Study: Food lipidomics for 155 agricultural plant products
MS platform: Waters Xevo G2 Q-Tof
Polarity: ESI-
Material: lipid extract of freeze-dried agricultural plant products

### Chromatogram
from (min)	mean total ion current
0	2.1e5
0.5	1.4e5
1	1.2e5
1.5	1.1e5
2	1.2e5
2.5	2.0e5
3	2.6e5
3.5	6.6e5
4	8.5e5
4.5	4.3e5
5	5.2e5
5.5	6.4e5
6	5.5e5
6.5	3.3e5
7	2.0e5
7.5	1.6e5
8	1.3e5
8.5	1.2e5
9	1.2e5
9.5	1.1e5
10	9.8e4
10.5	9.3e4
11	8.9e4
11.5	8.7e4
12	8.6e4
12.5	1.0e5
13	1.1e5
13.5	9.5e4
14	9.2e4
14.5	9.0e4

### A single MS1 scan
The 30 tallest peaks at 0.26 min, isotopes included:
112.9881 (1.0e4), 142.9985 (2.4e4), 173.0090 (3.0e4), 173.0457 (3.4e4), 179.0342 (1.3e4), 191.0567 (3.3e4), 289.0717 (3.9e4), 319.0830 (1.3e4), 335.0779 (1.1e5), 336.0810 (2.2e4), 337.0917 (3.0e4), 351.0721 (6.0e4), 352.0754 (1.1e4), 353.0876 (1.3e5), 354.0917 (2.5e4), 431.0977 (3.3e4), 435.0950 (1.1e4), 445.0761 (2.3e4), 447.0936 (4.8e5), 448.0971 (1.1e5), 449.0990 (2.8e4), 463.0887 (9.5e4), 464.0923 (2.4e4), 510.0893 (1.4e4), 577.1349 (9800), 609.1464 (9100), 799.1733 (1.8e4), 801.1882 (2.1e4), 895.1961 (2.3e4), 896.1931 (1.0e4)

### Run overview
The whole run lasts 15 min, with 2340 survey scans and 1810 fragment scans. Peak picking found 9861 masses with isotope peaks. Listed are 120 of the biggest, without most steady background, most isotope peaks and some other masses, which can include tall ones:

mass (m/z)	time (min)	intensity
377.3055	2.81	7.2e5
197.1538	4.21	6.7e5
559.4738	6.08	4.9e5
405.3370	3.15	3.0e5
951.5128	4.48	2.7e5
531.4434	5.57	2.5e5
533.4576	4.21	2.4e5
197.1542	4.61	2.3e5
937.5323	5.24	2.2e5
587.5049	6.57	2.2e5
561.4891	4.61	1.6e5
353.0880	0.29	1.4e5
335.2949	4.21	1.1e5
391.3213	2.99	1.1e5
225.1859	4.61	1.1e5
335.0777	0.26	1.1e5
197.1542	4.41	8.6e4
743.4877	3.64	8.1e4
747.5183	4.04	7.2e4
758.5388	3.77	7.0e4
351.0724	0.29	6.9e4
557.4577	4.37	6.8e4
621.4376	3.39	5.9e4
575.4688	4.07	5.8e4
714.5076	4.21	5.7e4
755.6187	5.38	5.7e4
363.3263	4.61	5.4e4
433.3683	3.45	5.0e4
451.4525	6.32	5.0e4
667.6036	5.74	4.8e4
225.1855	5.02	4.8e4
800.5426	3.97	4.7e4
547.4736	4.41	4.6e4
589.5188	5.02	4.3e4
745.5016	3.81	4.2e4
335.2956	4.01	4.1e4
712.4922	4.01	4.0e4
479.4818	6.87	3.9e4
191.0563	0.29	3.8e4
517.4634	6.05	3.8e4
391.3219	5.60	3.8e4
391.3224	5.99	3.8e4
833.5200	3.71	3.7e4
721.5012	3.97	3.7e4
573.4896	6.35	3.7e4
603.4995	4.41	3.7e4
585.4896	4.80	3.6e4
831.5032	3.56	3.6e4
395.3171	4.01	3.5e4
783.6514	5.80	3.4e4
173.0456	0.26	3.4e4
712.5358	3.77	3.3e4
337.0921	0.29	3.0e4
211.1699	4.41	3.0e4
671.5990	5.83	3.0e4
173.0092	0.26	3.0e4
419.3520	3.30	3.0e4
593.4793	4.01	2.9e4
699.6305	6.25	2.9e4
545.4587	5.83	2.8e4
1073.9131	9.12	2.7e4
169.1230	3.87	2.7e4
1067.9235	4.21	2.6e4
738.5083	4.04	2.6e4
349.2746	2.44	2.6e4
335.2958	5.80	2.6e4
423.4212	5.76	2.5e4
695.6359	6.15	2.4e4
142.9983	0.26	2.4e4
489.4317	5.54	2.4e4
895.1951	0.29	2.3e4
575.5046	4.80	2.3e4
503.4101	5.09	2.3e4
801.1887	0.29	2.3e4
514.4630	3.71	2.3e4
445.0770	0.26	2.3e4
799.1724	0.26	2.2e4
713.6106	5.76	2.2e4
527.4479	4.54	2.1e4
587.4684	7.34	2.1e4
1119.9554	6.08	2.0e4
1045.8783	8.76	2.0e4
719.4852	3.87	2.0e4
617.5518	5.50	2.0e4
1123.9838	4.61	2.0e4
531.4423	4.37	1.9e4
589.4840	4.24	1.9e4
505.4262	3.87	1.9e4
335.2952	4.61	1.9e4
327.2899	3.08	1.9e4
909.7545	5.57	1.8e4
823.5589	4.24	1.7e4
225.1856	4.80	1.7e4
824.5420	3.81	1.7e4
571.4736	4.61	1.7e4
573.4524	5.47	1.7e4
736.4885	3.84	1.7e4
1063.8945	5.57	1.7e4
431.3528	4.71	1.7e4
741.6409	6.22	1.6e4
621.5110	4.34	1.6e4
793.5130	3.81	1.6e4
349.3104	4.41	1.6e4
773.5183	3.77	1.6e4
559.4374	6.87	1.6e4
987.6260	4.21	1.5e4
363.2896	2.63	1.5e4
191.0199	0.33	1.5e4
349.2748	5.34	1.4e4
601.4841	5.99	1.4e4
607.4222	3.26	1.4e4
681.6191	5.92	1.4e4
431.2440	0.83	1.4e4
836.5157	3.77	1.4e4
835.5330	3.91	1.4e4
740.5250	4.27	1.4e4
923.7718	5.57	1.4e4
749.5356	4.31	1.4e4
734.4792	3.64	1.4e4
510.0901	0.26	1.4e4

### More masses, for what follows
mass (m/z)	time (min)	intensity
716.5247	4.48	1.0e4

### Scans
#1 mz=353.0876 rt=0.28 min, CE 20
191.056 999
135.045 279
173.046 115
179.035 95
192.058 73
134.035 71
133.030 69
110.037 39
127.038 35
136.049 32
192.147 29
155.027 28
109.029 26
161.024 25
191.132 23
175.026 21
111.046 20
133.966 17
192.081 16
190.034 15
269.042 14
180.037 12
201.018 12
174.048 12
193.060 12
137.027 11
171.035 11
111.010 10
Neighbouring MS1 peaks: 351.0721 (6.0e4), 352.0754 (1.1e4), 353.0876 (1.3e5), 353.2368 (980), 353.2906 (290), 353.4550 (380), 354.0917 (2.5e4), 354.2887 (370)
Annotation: Tentative: Chlorogenic Acid (C16H18O9, [M-H]-), c1c(C=CC(=O)OC2CC(O)(C(=O)O)CC(O)C2O)ccc(O)c1O, or a close isomer. Ambiguous: Cryptochlorogenic acid (O=C(C=Cc1ccc(O)c(O)c1)OC1C(O)CC(O)(C(=O)O)CC1O) fits too. Compound class: Organooxygen compounds.
Peak assignments:
m/z 191.056 C7H11O6- loss of C9H6O3
m/z 173.046 C7H9O5- loss of C9H8O4
m/z 161.024 C9H5O3- loss of C7H12O6
m/z 135.045 C8H7O2-
m/z 133.030 C8H5O2-
m/z 109.029 C6H5O2-

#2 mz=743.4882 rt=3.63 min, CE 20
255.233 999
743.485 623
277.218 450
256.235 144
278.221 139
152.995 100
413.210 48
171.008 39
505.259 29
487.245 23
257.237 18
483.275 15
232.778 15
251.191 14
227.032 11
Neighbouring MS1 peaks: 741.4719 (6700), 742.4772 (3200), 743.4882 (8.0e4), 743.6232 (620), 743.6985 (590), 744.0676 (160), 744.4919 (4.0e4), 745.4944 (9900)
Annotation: Fragments are those of a phosphatidylglycerol (or its isomer BMP). Mass fits PG 16:0_18:3, C40H73O10P, as [M-H]-. Double-bond positions are not determined.
Peak assignments:
m/z 743.485 C40H72O10P- precursor
m/z 413.210 C21H34O6P-
m/z 277.218 C18H29O2-
m/z 255.233 C16H31O2-
m/z 152.995 C3H6O5P-

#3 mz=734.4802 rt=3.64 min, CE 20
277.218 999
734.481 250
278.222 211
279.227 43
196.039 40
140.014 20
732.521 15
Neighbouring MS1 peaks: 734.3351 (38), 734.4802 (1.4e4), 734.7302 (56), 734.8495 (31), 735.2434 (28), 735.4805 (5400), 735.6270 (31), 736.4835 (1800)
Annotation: Lipid: PE 18:3_18:3 (C41H70NO8P, [M-H]-). Chain lengths come from the fragments; sn-positions and double-bond positions are open.
Peak assignments:
m/z 734.481 C41H69NO8P- precursor
m/z 277.218 C18H29O2-

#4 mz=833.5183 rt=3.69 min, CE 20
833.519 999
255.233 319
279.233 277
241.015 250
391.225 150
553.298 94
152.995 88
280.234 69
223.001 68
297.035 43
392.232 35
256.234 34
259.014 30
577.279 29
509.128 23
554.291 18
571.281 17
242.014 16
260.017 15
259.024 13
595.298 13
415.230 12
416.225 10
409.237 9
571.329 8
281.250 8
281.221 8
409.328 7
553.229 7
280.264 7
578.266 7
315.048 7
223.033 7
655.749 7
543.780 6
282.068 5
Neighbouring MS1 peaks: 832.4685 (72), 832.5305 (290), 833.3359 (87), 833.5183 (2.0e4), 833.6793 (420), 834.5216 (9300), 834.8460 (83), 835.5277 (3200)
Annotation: Likely formula C43H79O13P ([M-H]-, ion C43H78O13P-).
Peak assignments:
m/z 833.519 C43H78O13P- precursor
m/z 577.279 C27H46O11P-
m/z 279.233 C18H31O2-
m/z 259.024 C13H7O6-
m/z 255.233 C16H31O2-
m/z 223.001 C6H8O7P-
m/z 152.995 C3H6O5P-

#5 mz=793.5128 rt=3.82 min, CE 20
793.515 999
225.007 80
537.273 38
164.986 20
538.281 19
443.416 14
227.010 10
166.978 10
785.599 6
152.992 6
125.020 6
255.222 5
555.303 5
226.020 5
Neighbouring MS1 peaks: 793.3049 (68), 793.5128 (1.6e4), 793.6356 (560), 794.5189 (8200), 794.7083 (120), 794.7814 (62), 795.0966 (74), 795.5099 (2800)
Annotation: [M-H]- of SQDG 32:0, C41H78O12S (rule-based lipid annotation). Only the total of carbons and double bonds is known.
Peak assignments:
m/z 793.515 C41H77O12S- precursor
m/z 537.273 C25H45O10S-
m/z 225.007 C6H9O7S-
m/z 164.986 C4H5O5S-

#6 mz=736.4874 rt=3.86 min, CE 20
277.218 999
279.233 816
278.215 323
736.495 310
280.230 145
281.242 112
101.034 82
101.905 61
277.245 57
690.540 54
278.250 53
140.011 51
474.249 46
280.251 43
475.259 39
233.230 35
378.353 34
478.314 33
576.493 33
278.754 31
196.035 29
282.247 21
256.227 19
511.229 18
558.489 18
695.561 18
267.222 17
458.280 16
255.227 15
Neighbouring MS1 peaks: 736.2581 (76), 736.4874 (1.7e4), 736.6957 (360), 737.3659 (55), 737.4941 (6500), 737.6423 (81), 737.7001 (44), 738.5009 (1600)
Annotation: Lipid PE 36:5 (C41H72NO8P, [M-H]-); chains and positions are not fixed.
Peak assignments:
m/z 736.495 C41H71NO8P- precursor
m/z 279.233 C18H31O2-
m/z 278.250 C18H32NO-
m/z 277.218 C18H29O2-
m/z 140.011 C2H7NO4P-

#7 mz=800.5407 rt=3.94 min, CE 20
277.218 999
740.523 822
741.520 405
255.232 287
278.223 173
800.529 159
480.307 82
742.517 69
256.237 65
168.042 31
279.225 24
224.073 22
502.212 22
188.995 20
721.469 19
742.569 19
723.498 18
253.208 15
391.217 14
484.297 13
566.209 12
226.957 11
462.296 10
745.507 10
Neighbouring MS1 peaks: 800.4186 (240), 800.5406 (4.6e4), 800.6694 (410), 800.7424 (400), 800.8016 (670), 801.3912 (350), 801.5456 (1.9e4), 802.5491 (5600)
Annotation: PC 16:0_18:3, C42H78NO8P, [M+HCOO]-; phosphatidylcholine by its class-specific fragments.
Peak assignments:
m/z 740.523 C41H75NO8P- loss of C2H4O2
m/z 480.307 C23H47NO7P-
m/z 277.218 C18H29O2-
m/z 255.232 C16H31O2-

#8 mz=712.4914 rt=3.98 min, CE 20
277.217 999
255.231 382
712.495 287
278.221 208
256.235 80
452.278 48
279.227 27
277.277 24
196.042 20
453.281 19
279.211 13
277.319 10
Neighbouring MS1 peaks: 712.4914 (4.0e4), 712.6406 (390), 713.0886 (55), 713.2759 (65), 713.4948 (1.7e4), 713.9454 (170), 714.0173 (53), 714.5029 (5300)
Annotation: Likely formula C39H72NO8P ([M-H]-, ion C39H71NO8P-). Class: Glycerophospholipids.
Peak assignments:
m/z 712.495 C39H71NO8P- precursor
m/z 452.278 C21H43NO7P-
m/z 277.217 C18H29O2-
m/z 255.231 C16H31O2-

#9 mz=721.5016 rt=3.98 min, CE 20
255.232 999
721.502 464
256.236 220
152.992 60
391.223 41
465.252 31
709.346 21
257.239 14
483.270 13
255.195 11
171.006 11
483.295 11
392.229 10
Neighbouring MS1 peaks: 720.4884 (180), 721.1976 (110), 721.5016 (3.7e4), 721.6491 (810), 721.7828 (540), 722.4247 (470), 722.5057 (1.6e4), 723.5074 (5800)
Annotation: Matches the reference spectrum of PG 16:0_16:0: C38H75O10P, ion [M-H]-. The spectrum gives chain length, not branching or attachment site. Class: phosphatidylglycerol (or its isomer BMP).
Peak assignments:
m/z 721.502 C38H74O10P- precursor
m/z 483.270 C22H44O9P-
m/z 391.223 C19H36O6P-
m/z 255.232 C16H31O2-
m/z 171.006 C3H8O6P-

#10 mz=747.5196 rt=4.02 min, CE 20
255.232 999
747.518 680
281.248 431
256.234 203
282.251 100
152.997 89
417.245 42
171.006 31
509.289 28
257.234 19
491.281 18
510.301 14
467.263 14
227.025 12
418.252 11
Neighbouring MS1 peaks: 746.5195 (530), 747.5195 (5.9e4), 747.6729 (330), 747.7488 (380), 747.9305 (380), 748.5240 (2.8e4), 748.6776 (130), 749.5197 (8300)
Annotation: PG 16:0_18:1, C40H77O10P, [M-H]-; phosphatidylglycerol (or its isomer BMP) by its class-specific fragments. Chain lengths come from the fragments; sn-positions and double-bond positions are open.
Peak assignments:
m/z 747.518 C40H76O10P- precursor
m/z 281.248 C18H33O2-
m/z 255.232 C16H31O2-

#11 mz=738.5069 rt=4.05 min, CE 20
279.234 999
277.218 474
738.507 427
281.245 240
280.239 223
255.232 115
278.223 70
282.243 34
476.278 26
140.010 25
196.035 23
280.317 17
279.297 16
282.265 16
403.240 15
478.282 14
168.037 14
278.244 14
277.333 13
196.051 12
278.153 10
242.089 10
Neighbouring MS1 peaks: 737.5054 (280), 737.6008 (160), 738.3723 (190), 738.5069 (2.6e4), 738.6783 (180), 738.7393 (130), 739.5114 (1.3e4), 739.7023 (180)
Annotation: The fragments point to phosphatidylethanolamine: PE 18:2_18:2, C41H74NO8P, [M-H]-. Chain lengths come from the fragments; sn-positions and double-bond positions are open.
Peak assignments:
m/z 738.507 C41H73NO8P- precursor
m/z 279.234 C18H31O2-
m/z 277.218 C18H29O2-
m/z 255.232 C16H31O2-

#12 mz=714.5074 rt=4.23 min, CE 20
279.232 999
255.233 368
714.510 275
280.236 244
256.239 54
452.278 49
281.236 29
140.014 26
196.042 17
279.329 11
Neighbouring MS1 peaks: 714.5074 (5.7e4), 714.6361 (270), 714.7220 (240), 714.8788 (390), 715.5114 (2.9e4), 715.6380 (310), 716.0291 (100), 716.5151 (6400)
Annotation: Likely formula C39H74NO8P ([M-H]-, ion C39H73NO8P-). Class: Glycerophospholipids.
Peak assignments:
m/z 714.510 C39H73NO8P- precursor
m/z 452.278 C21H43NO7P-
m/z 279.232 C18H31O2-
m/z 255.233 C16H31O2-

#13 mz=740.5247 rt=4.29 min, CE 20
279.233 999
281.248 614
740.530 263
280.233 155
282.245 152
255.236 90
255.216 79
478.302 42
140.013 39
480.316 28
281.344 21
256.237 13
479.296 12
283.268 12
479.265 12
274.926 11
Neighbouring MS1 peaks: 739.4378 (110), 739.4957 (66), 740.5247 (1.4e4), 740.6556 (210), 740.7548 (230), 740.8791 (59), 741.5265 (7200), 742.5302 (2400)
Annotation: Level 3: PE 18:1_18:2 | C41H76NO8P | [M-H]-. Double-bond positions are not determined.
Peak assignments:
m/z 740.530 C41H75NO8P- precursor
m/z 282.245 C17H32NO2-
m/z 281.248 C18H33O2-
m/z 279.233 C18H31O2-

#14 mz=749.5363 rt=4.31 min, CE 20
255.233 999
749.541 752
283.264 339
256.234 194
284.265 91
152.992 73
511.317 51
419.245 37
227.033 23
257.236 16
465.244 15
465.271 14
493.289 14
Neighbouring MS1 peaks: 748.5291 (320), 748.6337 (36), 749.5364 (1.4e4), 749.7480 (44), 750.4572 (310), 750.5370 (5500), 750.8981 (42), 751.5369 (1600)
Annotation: PG 16:0_18:0, C40H79O10P, [M-H]- (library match).
Peak assignments:
m/z 749.541 C40H78O10P- precursor
m/z 283.264 C18H35O2-
m/z 255.233 C16H31O2-

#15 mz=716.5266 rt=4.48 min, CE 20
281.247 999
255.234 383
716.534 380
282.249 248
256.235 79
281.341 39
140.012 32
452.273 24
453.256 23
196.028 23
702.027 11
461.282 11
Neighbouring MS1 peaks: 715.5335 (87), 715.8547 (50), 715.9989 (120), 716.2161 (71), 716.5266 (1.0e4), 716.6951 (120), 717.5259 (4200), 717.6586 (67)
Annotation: Level 3: PE 16:0_18:1 | C39H76NO8P | [M-H]-.
Peak assignments:
m/z 281.247 C18H33O2-
m/z 255.234 C16H31O2-

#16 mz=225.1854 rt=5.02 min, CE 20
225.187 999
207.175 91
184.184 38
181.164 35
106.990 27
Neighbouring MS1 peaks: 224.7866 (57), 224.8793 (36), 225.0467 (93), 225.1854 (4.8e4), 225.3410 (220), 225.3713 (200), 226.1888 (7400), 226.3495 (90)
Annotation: Likely formula C14H26O2 ([M-H]-, ion C14H25O2-).
Peak assignments:
m/z 225.187 C14H25O2- precursor
m/z 207.175 C14H23O- loss of H2O

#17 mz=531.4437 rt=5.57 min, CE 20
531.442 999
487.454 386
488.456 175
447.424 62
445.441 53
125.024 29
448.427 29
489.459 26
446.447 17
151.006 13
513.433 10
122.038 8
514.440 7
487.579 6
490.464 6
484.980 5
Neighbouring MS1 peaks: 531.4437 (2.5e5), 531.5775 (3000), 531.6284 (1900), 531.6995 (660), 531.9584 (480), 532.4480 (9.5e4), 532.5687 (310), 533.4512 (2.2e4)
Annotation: Likely formula C34H60O4 ([M-H]-, ion C34H59O4-). Class: Organooxygen compounds.
Peak assignments:
m/z 531.442 C34H59O4- precursor
m/z 487.454 C33H59O2- loss of CO2
m/z 445.441 C31H57O- loss of C3H2O3
m/z 125.024 C6H5O3-
Structure candidates for C34H60O4 [M-H]-, most likely first:
0.11 CCCCCCCCCCCCCCCCCCCCCCCCCCCC(=O)c1c(O)cc(O)cc1O (in silico)
0.89 none of these

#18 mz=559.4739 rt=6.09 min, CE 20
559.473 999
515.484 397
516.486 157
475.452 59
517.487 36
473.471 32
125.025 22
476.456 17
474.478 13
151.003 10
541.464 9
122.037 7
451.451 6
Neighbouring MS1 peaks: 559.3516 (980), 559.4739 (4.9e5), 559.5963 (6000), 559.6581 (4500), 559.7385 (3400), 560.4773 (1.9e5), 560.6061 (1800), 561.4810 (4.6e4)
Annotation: Likely formula C36H64O4 ([M-H]-, ion C36H63O4-). Class: Organooxygen compounds.
Peak assignments:
m/z 559.473 C36H63O4- precursor
m/z 515.484 C35H63O2- loss of CO2
m/z 475.452 C32H59O2- loss of C4H4O2
m/z 473.471 C33H61O- loss of C3H2O3
m/z 125.025 C6H5O3-

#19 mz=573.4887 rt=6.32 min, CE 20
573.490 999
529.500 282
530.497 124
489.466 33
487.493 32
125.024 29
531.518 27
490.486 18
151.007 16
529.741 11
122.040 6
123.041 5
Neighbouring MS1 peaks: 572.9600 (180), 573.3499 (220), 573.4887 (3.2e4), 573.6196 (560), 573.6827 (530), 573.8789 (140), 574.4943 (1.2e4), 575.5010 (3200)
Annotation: Likely formula C37H66O4 ([M-H]-, ion C37H65O4-).
Peak assignments:
m/z 573.490 C37H65O4- precursor
m/z 529.500 C36H65O2- loss of CO2
m/z 489.466 C33H61O2- loss of C4H4O2
m/z 125.024 C6H5O3-
Structure candidates for C37H66O4 [M-H]-, most likely first:
0.15 CCCCCCCCCCCCCCCCCCCCCCCCCCCCCCC(=O)c1c(O)cc(O)cc1O (in silico)
0.85 none of these

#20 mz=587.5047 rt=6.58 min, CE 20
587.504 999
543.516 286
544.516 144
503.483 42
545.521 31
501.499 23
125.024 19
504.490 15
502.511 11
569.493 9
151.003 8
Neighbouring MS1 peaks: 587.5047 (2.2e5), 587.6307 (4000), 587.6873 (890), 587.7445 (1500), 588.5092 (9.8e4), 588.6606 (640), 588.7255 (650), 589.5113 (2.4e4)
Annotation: Likely formula C38H68O4 ([M-H]-, ion C38H67O4-). Class: Organooxygen compounds.
Peak assignments:
m/z 587.504 C38H67O4- precursor
m/z 543.516 C37H67O2- loss of CO2
m/z 503.483 C34H63O2- loss of C4H4O2
m/z 125.024 C6H5O3-
Structure candidates for C38H68O4 [M-H]-, most likely first:
0.11 CCCCCCCCCCCCCCCCCCCCCCCCCCCCCCCC(=O)c1c(O)cc(O)cc1O (in silico)
0.89 none of these

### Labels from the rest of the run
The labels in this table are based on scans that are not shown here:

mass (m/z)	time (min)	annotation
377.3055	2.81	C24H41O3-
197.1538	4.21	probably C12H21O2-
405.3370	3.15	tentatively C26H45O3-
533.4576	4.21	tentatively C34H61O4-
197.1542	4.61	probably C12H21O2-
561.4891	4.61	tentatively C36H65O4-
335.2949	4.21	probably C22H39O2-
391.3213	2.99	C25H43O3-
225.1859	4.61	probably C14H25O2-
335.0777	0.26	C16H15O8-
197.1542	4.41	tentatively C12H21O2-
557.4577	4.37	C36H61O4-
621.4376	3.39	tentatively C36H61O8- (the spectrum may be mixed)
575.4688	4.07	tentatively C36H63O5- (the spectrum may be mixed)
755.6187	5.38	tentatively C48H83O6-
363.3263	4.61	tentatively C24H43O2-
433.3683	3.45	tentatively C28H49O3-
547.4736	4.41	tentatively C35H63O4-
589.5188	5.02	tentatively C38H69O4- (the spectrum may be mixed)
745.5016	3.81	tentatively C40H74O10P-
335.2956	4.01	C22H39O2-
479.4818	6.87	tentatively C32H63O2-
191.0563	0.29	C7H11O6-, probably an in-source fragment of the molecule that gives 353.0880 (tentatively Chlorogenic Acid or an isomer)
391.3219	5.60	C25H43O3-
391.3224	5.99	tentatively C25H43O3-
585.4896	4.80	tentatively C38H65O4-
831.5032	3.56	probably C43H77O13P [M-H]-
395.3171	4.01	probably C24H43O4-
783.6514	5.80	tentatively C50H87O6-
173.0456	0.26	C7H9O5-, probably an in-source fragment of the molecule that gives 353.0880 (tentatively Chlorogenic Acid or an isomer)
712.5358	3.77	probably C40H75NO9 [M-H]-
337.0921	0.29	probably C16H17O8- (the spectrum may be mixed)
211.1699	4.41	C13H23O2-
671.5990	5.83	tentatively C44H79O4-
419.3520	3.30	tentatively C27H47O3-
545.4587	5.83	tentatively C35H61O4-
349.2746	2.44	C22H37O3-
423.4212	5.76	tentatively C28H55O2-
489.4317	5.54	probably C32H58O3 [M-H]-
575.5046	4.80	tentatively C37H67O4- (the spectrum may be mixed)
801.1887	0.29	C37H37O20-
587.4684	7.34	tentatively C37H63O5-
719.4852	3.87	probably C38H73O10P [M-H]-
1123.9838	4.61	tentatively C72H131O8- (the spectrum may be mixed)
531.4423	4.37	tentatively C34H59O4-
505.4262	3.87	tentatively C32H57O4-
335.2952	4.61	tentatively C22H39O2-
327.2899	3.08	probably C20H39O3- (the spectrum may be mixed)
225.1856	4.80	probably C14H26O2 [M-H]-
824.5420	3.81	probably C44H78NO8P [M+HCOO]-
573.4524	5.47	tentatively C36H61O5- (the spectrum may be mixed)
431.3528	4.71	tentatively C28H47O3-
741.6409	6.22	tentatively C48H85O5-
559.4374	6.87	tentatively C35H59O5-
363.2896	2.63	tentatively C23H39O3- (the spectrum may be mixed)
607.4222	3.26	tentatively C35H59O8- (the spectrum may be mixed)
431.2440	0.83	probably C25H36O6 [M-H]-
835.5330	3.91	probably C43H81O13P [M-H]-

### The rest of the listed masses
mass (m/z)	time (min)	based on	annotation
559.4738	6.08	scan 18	probably C36H64O4 [M-H]-
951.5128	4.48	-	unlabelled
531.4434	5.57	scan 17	probably C34H60O4 [M-H]-
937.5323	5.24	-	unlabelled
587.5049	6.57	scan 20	probably C38H68O4 [M-H]-
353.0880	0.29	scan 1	tentatively Chlorogenic Acid or an isomer, C16H18O9 [M-H]-
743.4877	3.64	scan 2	PG 16:0_18:3 or its isomer BMP, C40H73O10P [M-H]-
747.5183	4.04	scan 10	PG 16:0_18:1 or its isomer BMP, C40H77O10P [M-H]-
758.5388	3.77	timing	probably [M+HCOO]- of the molecule that gives 712.5358 (C40H75NO9)
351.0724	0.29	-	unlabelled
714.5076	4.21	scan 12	probably C39H74NO8P [M-H]-
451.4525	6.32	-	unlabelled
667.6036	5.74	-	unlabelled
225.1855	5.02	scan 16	probably C14H26O2 [M-H]-
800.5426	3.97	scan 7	PC 16:0_18:3, C42H78NO8P [M+HCOO]-
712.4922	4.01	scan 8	probably C39H72NO8P [M-H]-
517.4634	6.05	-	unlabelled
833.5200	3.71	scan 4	probably C43H79O13P [M-H]-
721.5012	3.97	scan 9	putatively PG 16:0_16:0 or its isomer BMP, C38H75O10P [M-H]-
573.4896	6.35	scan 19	probably C37H66O4 [M-H]-
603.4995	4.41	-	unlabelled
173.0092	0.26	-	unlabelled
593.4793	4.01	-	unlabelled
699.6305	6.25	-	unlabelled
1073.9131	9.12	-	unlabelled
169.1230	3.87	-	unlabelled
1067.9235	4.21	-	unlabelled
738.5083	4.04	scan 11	PE 18:2_18:2, C41H74NO8P [M-H]-
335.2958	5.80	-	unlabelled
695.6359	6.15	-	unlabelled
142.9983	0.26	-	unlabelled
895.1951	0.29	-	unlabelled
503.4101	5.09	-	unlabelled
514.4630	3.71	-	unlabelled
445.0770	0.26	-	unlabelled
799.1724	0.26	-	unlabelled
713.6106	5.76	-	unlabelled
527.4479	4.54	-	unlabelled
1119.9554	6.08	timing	probably [2M-H]- of the molecule that gives 559.4738 (C36H64O4)
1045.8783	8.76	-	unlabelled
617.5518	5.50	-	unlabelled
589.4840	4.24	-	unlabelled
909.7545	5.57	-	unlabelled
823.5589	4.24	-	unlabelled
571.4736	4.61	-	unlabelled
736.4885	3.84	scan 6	PE 36:5, C41H72NO8P [M-H]-
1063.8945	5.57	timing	probably [2M-H]- of the molecule that gives 531.4434 (C34H60O4)
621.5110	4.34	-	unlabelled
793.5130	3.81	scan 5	SQDG 32:0, C41H78O12S [M-H]-
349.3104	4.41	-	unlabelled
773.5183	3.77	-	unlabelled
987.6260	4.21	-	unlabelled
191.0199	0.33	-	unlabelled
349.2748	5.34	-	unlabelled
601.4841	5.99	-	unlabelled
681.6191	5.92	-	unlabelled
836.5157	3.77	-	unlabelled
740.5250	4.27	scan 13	PE 18:1_18:2, C41H76NO8P [M-H]-
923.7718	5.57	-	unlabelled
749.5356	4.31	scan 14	putatively PG 16:0_18:0 or its isomer BMP, C40H79O10P [M-H]-
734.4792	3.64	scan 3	PE 18:3_18:3, C41H70NO8P [M-H]-
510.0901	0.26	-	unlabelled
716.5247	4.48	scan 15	PE 16:0_18:1, C39H76NO8P [M-H]-

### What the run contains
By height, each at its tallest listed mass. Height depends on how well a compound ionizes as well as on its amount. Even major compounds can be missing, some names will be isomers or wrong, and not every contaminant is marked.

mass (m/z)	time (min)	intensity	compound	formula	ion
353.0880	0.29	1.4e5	tentatively Chlorogenic Acid or an isomer	C16H18O9	[M-H]-
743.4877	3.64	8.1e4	PG 16:0_18:3 or its isomer BMP	C40H73O10P	[M-H]-
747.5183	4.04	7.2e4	PG 16:0_18:1 or its isomer BMP	C40H77O10P	[M-H]-
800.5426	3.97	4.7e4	PC 16:0_18:3	C42H78NO8P	[M+HCOO]-
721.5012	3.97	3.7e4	putatively PG 16:0_16:0 or its isomer BMP	C38H75O10P	[M-H]-
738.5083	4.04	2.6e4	PE 18:2_18:2	C41H74NO8P	[M-H]-
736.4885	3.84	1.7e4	PE 36:5	C41H72NO8P	[M-H]-
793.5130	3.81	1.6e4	SQDG 32:0	C41H78O12S	[M-H]-
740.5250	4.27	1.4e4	PE 18:1_18:2	C41H76NO8P	[M-H]-
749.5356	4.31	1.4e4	putatively PG 16:0_18:0 or its isomer BMP	C40H79O10P	[M-H]-
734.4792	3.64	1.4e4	PE 18:3_18:3	C41H70NO8P	[M-H]-
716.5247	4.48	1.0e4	PE 16:0_18:1	C39H76NO8P	[M-H]-